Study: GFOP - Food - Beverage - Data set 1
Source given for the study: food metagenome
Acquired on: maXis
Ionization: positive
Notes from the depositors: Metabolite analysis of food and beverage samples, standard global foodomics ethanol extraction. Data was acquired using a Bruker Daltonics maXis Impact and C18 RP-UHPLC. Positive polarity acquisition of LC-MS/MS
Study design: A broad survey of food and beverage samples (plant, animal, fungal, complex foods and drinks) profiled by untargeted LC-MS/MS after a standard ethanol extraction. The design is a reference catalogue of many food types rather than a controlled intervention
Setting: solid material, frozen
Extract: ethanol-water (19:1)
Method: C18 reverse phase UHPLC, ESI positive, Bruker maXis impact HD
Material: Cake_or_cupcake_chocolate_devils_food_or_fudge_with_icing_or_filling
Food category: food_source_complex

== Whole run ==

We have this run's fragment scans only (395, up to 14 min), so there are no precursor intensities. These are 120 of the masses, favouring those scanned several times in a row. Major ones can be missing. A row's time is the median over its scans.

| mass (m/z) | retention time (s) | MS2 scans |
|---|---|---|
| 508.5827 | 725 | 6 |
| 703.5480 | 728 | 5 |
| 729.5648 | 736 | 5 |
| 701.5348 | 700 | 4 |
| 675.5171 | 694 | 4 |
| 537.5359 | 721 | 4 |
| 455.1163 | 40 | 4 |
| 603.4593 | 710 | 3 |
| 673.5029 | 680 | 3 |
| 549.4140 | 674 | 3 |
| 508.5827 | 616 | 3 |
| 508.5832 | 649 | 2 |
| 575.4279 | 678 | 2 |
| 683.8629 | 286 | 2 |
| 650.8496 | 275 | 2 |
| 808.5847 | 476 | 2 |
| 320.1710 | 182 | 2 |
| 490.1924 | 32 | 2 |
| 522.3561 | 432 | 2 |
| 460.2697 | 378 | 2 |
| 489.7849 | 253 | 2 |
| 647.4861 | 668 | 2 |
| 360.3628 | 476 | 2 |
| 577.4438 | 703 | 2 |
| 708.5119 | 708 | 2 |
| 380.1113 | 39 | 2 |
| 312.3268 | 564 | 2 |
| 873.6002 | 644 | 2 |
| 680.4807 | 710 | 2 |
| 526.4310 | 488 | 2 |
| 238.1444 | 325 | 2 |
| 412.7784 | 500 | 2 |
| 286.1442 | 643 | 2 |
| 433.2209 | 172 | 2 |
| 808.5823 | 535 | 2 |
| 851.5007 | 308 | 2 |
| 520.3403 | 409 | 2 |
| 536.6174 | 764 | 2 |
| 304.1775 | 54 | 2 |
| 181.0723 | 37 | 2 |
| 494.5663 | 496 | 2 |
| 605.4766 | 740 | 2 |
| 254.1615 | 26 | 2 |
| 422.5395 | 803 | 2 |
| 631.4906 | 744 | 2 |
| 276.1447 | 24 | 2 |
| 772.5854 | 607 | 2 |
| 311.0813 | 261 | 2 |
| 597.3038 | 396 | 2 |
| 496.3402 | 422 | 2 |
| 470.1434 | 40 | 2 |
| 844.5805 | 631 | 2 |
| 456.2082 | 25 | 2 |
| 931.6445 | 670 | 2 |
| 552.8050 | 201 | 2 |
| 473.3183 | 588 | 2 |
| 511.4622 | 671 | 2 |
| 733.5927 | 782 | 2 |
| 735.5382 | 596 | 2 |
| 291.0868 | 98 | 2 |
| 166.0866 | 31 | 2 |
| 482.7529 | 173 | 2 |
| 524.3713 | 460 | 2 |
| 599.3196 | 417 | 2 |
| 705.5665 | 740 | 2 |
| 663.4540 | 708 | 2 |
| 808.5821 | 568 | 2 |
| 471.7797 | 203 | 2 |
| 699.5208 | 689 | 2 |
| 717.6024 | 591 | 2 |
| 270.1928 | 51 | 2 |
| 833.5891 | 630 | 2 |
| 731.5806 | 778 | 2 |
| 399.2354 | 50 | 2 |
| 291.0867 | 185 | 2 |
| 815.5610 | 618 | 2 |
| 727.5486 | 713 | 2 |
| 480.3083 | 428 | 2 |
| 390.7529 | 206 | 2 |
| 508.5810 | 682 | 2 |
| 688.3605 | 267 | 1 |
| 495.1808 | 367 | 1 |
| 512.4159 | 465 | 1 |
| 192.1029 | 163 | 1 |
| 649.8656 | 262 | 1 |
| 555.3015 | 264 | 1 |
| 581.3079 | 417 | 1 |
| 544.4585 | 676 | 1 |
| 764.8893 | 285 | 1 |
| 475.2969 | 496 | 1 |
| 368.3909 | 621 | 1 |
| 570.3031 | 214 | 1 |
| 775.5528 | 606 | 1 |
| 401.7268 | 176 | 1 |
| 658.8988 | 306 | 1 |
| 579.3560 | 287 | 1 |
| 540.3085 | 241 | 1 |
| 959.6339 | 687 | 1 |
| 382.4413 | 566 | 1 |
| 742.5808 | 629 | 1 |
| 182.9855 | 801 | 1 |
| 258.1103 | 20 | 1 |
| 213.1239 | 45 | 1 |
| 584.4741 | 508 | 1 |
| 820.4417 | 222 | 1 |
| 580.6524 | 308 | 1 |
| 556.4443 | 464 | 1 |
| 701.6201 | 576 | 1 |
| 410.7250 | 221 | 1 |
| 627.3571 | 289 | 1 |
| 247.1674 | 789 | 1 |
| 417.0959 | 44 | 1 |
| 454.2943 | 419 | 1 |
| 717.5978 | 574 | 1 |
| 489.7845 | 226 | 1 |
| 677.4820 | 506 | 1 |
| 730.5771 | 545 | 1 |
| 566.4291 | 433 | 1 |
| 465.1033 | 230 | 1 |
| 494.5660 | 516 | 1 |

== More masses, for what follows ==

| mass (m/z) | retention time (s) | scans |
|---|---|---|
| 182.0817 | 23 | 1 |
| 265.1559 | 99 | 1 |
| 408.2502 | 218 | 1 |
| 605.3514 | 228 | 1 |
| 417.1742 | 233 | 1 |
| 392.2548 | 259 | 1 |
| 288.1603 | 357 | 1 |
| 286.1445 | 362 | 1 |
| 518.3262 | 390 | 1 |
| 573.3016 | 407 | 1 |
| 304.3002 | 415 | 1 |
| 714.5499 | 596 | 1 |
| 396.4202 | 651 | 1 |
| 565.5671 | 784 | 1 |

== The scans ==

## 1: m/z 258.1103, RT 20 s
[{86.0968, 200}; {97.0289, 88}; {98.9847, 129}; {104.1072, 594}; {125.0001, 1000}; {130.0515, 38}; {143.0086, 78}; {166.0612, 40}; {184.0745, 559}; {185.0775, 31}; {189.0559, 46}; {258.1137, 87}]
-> Peaks explained: 184.0745 C5H15NO4P+, 125.0001 C2H6O4P+, 104.1072 C5H14NO+. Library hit: Glycero-3-phosphocholine; C8H20NO6P; [M+H]+; C(C[N+](C)(C)C)OP(=O)([O-])OCC(O)CO. A positional isomer or stereoisomer could give the same spectrum. Class: Lipids and lipid-like molecules > Glycerophospholipids.

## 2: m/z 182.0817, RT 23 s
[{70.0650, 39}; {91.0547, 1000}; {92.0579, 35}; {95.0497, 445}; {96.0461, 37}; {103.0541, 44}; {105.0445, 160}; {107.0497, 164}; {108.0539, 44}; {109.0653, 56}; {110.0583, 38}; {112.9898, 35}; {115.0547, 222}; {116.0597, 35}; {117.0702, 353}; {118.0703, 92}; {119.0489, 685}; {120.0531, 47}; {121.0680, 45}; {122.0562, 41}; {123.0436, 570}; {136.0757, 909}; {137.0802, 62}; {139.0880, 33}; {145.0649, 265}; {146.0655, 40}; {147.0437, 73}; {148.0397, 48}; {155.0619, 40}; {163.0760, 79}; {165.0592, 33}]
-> Losses: CH2O2 (formic acid (or H2O + CO)) to 136.0757. Characteristic ions: 136.0757 tyrosine immonium, 91.0547 benzyl/tropylium. Tentative: Tyrosine (C9H11NO3, [M+H]+), NC(Cc1ccc(O)cc1)C(=O)O, or a close isomer. Class: Carboxylic acids and derivatives.

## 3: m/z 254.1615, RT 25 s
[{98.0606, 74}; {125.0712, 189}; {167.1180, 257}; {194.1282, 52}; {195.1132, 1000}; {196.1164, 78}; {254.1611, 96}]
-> Peaks explained: 195.1132 C10H15N2O2+, 167.1180 C9H15N2O+, 125.0712 C6H9N2O+. [M+H]+ of C11H19N5O2; a weak lead is Verpacamide A, NC(N)=NCCCC1NC(=O)C2CCCN2C1=O or something close to it. Likely class: Carboxylic acids and derivatives.

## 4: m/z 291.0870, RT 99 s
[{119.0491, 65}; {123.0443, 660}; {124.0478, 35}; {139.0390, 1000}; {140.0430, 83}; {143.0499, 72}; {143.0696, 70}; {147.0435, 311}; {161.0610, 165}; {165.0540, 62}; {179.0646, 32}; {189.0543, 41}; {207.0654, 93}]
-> Assigned ions: 147.0435 C9H7O2+, 139.0390 C7H7O3+, 123.0443 C7H7O2+. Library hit: epicatechin; C15H14O6; [M+H]+; Oc1cc(O)c2c(c1)OC(c1ccc(O)c(O)c1)C(O)C2. Ambiguous: 3`,4,4`,5,7-Pentahydroxyflavan (Oc1cc(O)c2c(c1)OC(c1ccc(O)c(O)c1)CC2O) fits too. (Flavonoids)

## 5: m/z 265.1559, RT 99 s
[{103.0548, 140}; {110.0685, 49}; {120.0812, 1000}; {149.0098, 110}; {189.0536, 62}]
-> Likely Phenylalanylvaline, CC(C)C(NC(=O)C(N)Cc1ccccc1)C(=O)O or a close isomer (C14H20N2O3, [M+H]+). Likely class: Carboxylic acids and derivatives. This scan alone may not settle the call.

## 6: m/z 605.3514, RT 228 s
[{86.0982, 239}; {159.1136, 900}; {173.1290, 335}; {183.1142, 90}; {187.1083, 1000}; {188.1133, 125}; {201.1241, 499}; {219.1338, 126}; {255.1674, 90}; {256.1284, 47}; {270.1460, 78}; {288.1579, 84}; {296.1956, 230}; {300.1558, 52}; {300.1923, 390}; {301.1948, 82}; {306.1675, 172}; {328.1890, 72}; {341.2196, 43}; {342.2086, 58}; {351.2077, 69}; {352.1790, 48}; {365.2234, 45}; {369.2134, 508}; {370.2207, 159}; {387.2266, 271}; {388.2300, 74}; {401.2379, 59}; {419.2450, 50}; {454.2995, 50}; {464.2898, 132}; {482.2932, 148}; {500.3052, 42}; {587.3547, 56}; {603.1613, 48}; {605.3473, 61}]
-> Assigned ions: 300.1923 C14H26N3O4+, 201.1241 C9H17N2O3+, 187.1083 C8H15N2O3+, 159.1136 C7H15N2O2+. [M+H]+ of C26H48N6O10; a weak lead is CC(C)CC(NC(=O)C(CO)NC(=O)C(CC(C)C)NC(=O)C(NC(=O)C(N)CO)C(C)C)C(=O)NC(CO)C(=O)O or something close to it.
Structure candidates for C26H48N6O10 [M+H]+, most likely first:
CC(C)CC(NC(=O)C(CO)NC(=O)C(CC(C)C)NC(=O)C(NC(=O)C(N)CO)C(C)C)C(=O)NC(CO)C(=O)O: 0.18
not listed: 0.82

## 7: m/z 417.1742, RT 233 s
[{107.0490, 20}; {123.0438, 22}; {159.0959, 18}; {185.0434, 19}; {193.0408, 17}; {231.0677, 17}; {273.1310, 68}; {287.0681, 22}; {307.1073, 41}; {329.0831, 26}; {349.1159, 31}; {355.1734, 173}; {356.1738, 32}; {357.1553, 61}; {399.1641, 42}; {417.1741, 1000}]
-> Fragments: 357.1553 C17H25O8+, 355.1734 C16H28NaO7+, 273.1310 C11H22NaO6+. [M+Na]+ of C17H30O10; a weak lead is CCCC(C)OC1OC(COC(=O)CC(C)(O)CC(=O)O)C(O)C(O)C1O or something close to it. Likely class: Saccharolipids.

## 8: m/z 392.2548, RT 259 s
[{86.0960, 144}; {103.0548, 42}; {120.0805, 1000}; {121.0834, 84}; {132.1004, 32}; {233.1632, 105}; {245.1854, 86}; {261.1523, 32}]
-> Assigned product ions: 245.1854 C12H25N2O3+, 120.0805 C8H10N+, 103.0548 C8H7+, 86.0960 C5H12N+. [M+H]+ of C21H33N3O4; a weak lead is Phe-Leu-Ile, CCC(C)C(NC(=O)C(CC(C)C)NC(=O)C(N)Cc1ccccc1)C(=O)O or something close to it. Likely class: Polypeptides.

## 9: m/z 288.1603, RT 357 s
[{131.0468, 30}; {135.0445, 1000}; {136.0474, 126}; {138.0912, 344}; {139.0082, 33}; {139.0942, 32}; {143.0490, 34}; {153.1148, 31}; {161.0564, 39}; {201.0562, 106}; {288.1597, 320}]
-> Fragments: 138.0912 C8H12NO+, 135.0445 C8H7O2+. Level 2: Piperanine | C17H21NO3 | [M+H]+ | O=C(C=CCCc1ccc2c(c1)OCO2)N1CCCCC1. (Organoheterocyclic compounds > Benzodioxoles)

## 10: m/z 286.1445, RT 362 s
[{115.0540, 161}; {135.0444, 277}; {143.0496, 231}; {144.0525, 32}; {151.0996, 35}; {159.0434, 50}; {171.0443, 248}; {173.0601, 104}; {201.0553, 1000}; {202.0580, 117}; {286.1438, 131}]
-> Losses: C5H11N (piperidine) to 201.0553. Putatively Piperine (C17H19NO3, [M+H]+): O=C(C=CC=Cc1ccc2c(c1)OCO2)N1CCCCC1 Stereochemistry is not determined. Belongs to Alkaloids and derivatives.

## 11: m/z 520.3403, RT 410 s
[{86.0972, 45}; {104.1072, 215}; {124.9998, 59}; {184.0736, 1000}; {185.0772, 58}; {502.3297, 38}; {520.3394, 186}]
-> Assigned product ions: 184.0736 C5H15NO4P+, 124.9998 C2H6O4P+, 104.1072 C5H14NO+, 86.0972 C5H12N+. Lipid: LPC 18:2 (C26H50NO7P, [M+H]+).

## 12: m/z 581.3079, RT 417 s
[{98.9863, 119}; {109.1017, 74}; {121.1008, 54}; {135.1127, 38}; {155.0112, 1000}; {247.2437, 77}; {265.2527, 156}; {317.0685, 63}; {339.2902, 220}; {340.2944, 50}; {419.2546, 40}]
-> Fragments: 339.2902 C21H39O3+, 265.2527 C18H33O+, 247.2437 C18H31+, 155.0112 C3H8O5P+, 121.1008 C9H13+, 109.1017 C8H13+. Tentatively the lipid LPI 18:1 (C27H51O12P, [M+H-H2O]+).

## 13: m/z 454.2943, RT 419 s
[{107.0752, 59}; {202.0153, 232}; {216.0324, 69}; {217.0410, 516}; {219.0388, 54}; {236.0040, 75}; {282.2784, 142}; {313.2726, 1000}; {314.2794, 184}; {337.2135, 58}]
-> Assigned product ions: 337.2135 C16H34O5P+, 282.2784 C18H36NO+. [M+H]+ of LPE 16:0, C21H44NO7P (rule-based lipid annotation).

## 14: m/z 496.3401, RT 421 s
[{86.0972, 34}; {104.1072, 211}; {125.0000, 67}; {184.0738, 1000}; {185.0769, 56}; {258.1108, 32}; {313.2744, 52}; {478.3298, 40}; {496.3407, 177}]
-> Assigned product ions: 313.2744 C19H37O3+, 184.0738 C5H15NO4P+, 125.0000 C2H6O4P+, 104.1072 C5H14NO+. LPC 16:0, C24H50NO7P, [M+H]+; lysophosphatidylcholine by its class-specific fragments. Branching and the place of the chain on the backbone are not determined.

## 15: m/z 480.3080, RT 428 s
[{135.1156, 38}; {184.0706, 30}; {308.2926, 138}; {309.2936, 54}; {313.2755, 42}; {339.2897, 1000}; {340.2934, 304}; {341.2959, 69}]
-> Assigned ions: 339.2897 C21H39O3+, 313.2755 C19H37O3+. [M+H]+ of LPE 18:1, C23H46NO7P (rule-based lipid annotation). The chain is known only by its carbons and double bonds.

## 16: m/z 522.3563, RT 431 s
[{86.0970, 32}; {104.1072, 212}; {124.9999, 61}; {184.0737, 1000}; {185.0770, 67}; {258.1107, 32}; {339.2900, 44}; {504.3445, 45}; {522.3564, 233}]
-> Lipid: LPC 18:1 (C26H52NO7P, [M+H]+). Double-bond position and branching are not determined.

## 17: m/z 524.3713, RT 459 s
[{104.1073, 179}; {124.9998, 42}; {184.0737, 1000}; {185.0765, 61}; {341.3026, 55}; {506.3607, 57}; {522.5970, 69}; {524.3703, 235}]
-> Assigned product ions: 506.3607 C26H53NO6P+, 184.0737 C5H15NO4P+, 124.9998 C2H6O4P+, 104.1073 C5H14NO+. Lipid: LPC 18:0 (C26H54NO7P, [M+H]+).

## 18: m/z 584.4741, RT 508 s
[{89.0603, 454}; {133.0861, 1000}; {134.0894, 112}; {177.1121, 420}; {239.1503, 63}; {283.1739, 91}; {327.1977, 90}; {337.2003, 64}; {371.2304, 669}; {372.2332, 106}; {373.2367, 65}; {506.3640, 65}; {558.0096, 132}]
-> [M+NH4]+ of C30H62O9; a weak lead is CCCCCCCCCCCCCCOCCOCCOCCOCCOCCOCCOCCOCCO or something close to it. Likely class: Organooxygen compounds. This scan alone may not settle the call.

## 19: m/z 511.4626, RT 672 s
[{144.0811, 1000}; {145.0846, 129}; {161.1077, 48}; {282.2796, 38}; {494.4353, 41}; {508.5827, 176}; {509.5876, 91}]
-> Neutral losses: H3N (ammonia) to 494.4353. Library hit: tryptamine-C24:0; C34H58N2O; [M+H]+; CCCCCCCCCCCCCCCCCCCCCCCC(=O)NCCc1c[nH]c2ccccc12. Chain, branch and double-bond positions are not determined. (Organoheterocyclic compounds > Indoles and derivatives)

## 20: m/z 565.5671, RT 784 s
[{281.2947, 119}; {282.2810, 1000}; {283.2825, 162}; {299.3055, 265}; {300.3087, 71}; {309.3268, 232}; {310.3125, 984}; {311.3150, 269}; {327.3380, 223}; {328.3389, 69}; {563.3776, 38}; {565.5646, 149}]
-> Peaks explained: 310.3125 C20H40NO+, 309.3268 C20H41N2+, 299.3055 C18H39N2O+, 282.2810 C18H36NO+. [M+H]+ of C36H72N2O2; a weak lead is N-[2-(hexadecanoylamino)ethyl]octadecanamide, CCCCCCCCCCCCCCCCCC(=O)NCCNC(=O)CCCCCCCCCCCCCCC or something close to it. Likely class: Fatty Acyls.

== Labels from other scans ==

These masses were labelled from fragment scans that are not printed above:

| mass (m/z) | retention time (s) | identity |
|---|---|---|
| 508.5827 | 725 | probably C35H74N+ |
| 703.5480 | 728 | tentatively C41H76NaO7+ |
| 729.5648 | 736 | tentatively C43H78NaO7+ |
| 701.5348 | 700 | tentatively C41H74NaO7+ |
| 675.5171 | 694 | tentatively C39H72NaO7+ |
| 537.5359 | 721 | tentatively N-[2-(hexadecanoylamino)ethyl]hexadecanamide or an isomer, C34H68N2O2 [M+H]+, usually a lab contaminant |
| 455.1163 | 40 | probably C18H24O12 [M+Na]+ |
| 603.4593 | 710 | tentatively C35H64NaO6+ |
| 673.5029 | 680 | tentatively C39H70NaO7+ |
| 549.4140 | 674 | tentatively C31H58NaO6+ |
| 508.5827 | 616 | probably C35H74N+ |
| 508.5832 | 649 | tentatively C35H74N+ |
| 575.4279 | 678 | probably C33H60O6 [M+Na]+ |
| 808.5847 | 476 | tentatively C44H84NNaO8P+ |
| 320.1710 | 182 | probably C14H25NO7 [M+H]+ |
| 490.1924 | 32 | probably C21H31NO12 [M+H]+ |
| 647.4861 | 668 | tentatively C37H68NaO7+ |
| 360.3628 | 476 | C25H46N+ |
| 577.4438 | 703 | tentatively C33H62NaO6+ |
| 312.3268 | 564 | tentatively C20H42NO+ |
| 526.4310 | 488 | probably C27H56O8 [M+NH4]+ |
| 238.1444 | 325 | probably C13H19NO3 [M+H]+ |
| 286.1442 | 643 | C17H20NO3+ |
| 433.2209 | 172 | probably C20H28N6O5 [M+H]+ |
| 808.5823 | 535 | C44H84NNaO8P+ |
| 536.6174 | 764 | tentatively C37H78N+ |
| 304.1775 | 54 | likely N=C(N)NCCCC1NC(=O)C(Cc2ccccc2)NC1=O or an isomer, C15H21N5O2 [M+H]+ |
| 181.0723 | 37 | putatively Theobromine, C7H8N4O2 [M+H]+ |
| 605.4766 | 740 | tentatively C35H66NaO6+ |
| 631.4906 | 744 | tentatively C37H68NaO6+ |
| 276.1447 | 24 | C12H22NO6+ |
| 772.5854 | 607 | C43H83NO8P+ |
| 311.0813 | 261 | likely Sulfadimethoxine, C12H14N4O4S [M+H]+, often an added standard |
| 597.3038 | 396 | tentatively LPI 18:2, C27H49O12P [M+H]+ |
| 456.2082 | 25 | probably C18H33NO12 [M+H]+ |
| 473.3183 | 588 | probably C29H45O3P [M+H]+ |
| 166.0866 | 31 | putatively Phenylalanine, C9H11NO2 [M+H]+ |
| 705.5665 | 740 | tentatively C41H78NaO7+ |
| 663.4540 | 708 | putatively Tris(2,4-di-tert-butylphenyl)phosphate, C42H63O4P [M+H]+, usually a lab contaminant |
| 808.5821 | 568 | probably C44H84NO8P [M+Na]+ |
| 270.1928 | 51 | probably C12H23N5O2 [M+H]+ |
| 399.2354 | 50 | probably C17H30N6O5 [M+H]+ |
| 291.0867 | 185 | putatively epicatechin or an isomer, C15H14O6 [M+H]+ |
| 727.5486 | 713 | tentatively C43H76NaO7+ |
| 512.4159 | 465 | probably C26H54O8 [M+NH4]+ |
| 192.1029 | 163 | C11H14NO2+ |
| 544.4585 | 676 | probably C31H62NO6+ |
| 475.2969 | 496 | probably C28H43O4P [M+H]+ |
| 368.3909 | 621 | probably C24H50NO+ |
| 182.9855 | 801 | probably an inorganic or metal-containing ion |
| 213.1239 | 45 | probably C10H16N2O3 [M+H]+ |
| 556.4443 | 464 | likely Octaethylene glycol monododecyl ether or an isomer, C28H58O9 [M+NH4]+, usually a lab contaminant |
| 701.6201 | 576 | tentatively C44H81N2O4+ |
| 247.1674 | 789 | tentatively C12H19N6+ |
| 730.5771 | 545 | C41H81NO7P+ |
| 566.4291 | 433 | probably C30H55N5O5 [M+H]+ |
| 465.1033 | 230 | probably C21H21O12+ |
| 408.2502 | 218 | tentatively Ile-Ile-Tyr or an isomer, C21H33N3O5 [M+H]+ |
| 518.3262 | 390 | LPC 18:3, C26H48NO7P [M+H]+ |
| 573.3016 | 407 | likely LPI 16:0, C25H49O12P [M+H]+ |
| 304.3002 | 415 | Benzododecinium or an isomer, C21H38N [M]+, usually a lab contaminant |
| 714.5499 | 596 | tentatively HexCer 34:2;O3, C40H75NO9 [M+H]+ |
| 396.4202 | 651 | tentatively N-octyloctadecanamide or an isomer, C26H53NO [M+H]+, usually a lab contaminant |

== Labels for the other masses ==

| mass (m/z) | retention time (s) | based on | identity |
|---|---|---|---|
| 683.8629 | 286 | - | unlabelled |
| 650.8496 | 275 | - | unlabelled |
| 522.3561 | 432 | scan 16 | LPC 18:1, C26H52NO7P [M+H]+ |
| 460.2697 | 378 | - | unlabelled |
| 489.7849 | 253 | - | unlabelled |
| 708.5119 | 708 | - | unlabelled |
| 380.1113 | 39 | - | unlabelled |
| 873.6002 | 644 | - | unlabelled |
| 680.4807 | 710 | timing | probably [M+NH4]+ of the molecule that gives 663.4540 (putatively Tris(2,4-di-tert-butylphenyl)phosphate), usually a lab contaminant |
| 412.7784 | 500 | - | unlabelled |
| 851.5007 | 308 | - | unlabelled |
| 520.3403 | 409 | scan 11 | LPC 18:2, C26H50NO7P [M+H]+ |
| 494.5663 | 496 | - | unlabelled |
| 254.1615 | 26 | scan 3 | tentatively Verpacamide A or an isomer, C11H19N5O2 [M+H]+ |
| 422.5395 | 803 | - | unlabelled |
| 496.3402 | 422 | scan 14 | LPC 16:0, C24H50NO7P [M+H]+ |
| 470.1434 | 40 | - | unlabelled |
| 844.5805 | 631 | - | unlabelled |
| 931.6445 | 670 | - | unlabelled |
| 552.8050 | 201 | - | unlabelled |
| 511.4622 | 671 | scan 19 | putatively tryptamine-C24:0 or an isomer, C34H58N2O [M+H]+ |
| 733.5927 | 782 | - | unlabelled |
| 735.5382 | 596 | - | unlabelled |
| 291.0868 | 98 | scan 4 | putatively epicatechin or an isomer, C15H14O6 [M+H]+ |
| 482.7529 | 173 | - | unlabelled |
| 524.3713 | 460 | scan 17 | LPC 18:0, C26H54NO7P [M+H]+ |
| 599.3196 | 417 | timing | probably [M+H]+ of the molecule that gives 581.3079 (tentatively LPI 18:1) |
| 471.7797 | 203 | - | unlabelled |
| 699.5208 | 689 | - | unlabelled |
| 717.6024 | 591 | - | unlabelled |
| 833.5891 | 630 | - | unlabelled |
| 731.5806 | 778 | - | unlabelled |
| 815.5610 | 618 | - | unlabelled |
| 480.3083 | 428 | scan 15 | LPE 18:1, C23H46NO7P [M+H]+ |
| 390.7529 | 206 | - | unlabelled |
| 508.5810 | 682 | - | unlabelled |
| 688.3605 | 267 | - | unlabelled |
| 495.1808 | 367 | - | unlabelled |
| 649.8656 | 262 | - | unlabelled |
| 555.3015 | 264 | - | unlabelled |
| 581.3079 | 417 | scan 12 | tentatively LPI 18:1, C27H51O12P [M+H-H2O]+ |
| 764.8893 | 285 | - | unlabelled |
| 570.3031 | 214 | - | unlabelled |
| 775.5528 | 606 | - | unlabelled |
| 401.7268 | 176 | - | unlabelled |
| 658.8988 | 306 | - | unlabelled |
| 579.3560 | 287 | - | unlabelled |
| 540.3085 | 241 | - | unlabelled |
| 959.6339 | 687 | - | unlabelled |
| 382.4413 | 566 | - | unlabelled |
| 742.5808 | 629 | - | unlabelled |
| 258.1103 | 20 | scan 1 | putatively Glycero-3-phosphocholine, C8H20NO6P [M+H]+ |
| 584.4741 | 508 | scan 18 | tentatively CCCCCCCCCCCCCCOCCOCCOCCOCCOCCOCCOCCOCCO or an isomer, C30H62O9 [M+NH4]+, usually a lab contaminant |
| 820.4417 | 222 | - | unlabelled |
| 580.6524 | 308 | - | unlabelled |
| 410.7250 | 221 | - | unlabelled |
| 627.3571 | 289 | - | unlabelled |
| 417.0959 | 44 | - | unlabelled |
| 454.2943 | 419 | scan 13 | LPE 16:0, C21H44NO7P [M+H]+ |
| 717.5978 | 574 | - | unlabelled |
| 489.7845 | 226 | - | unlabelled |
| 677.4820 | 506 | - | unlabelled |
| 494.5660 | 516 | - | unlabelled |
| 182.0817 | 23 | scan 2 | tentatively Tyrosine or an isomer, C9H11NO3 [M+H]+ |
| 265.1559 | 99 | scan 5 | likely Phenylalanylvaline or an isomer, C14H20N2O3 [M+H]+ |
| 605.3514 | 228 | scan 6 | tentatively CC(C)CC(NC(=O)C(CO)NC(=O)C(CC(C)C)NC(=O)C(NC(=O)C(N)CO)C(C)C)C(=O)NC(CO)C(=O)O or an isomer, C26H48N6O10 [M+H]+ |
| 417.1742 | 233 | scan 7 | tentatively CCCC(C)OC1OC(COC(=O)CC(C)(O)CC(=O)O)C(O)C(O)C1O or an isomer, C17H30O10 [M+Na]+ |
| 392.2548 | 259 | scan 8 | tentatively Phe-Leu-Ile or an isomer, C21H33N3O4 [M+H]+ |
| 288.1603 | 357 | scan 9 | putatively Piperanine, C17H21NO3 [M+H]+ |
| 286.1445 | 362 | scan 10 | putatively Piperine, C17H19NO3 [M+H]+ |
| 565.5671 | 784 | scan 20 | tentatively N-[2-(hexadecanoylamino)ethyl]octadecanamide or an isomer, C36H72N2O2 [M+H]+, usually a lab contaminant |

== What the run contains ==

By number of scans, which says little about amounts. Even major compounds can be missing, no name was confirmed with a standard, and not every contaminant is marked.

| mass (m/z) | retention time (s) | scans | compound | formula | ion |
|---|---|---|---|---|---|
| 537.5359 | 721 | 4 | tentatively N-[2-(hexadecanoylamino)ethyl]hexadecanamide or an isomer, usually a lab contaminant | C34H68N2O2 | [M+H]+ |
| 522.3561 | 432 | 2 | LPC 18:1 | C26H52NO7P | [M+H]+ |
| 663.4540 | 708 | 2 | putatively Tris(2,4-di-tert-butylphenyl)phosphate, usually a lab contaminant | C42H63O4P | [M+H]+ |
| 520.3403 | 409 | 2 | LPC 18:2 | C26H50NO7P | [M+H]+ |
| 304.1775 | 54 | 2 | likely N=C(N)NCCCC1NC(=O)C(Cc2ccccc2)NC1=O or an isomer | C15H21N5O2 | [M+H]+ |
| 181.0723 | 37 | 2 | putatively Theobromine | C7H8N4O2 | [M+H]+ |
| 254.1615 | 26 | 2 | tentatively Verpacamide A or an isomer | C11H19N5O2 | [M+H]+ |
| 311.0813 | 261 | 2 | likely Sulfadimethoxine, often an added standard | C12H14N4O4S | [M+H]+ |
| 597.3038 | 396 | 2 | tentatively LPI 18:2 | C27H49O12P | [M+H]+ |
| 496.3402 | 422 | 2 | LPC 16:0 | C24H50NO7P | [M+H]+ |
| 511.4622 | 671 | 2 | putatively tryptamine-C24:0 or an isomer | C34H58N2O | [M+H]+ |
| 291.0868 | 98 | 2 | putatively epicatechin or an isomer | C15H14O6 | [M+H]+ |
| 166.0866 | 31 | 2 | putatively Phenylalanine | C9H11NO2 | [M+H]+ |
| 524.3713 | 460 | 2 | LPC 18:0 | C26H54NO7P | [M+H]+ |
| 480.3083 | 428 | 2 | LPE 18:1 | C23H46NO7P | [M+H]+ |
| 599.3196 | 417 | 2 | tentatively LPI 18:1 | C27H51O12P | probably [M+H]+ |
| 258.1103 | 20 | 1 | putatively Glycero-3-phosphocholine | C8H20NO6P | [M+H]+ |
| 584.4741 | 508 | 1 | tentatively CCCCCCCCCCCCCCOCCOCCOCCOCCOCCOCCOCCOCCO or an isomer, usually a lab contaminant | C30H62O9 | [M+NH4]+ |
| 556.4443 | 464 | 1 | likely Octaethylene glycol monododecyl ether or an isomer, usually a lab contaminant | C28H58O9 | [M+NH4]+ |
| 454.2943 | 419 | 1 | LPE 16:0 | C21H44NO7P | [M+H]+ |
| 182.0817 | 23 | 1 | tentatively Tyrosine or an isomer | C9H11NO3 | [M+H]+ |
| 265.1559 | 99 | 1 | likely Phenylalanylvaline or an isomer | C14H20N2O3 | [M+H]+ |
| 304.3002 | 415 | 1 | Benzododecinium or an isomer, usually a lab contaminant | C21H38N | [M]+ |
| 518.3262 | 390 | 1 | LPC 18:3 | C26H48NO7P | [M+H]+ |
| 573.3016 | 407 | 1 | likely LPI 16:0 | C25H49O12P | [M+H]+ |
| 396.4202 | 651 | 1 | tentatively N-octyloctadecanamide or an isomer, usually a lab contaminant | C26H53NO | [M+H]+ |
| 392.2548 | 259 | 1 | tentatively Phe-Leu-Ile or an isomer | C21H33N3O4 | [M+H]+ |
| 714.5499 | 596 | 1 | tentatively HexCer 34:2;O3 | C40H75NO9 | [M+H]+ |
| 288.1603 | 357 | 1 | putatively Piperanine | C17H21NO3 | [M+H]+ |
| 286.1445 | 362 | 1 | putatively Piperine | C17H19NO3 | [M+H]+ |
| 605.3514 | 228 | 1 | tentatively CC(C)CC(NC(=O)C(CO)NC(=O)C(CC(C)C)NC(=O)C(NC(=O)C(N)CO)C(C)C)C(=O)NC(CO)C(=O)O or an isomer | C26H48N6O10 | [M+H]+ |
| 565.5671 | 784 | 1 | tentatively N-[2-(hexadecanoylamino)ethyl]octadecanamide or an isomer, usually a lab contaminant | C36H72N2O2 | [M+H]+ |
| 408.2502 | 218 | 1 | tentatively Ile-Ile-Tyr or an isomer | C21H33N3O5 | [M+H]+ |
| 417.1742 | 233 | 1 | tentatively CCCC(C)OC1OC(COC(=O)CC(C)(O)CC(=O)O)C(O)C(O)C1O or an isomer | C17H30O10 | [M+Na]+ |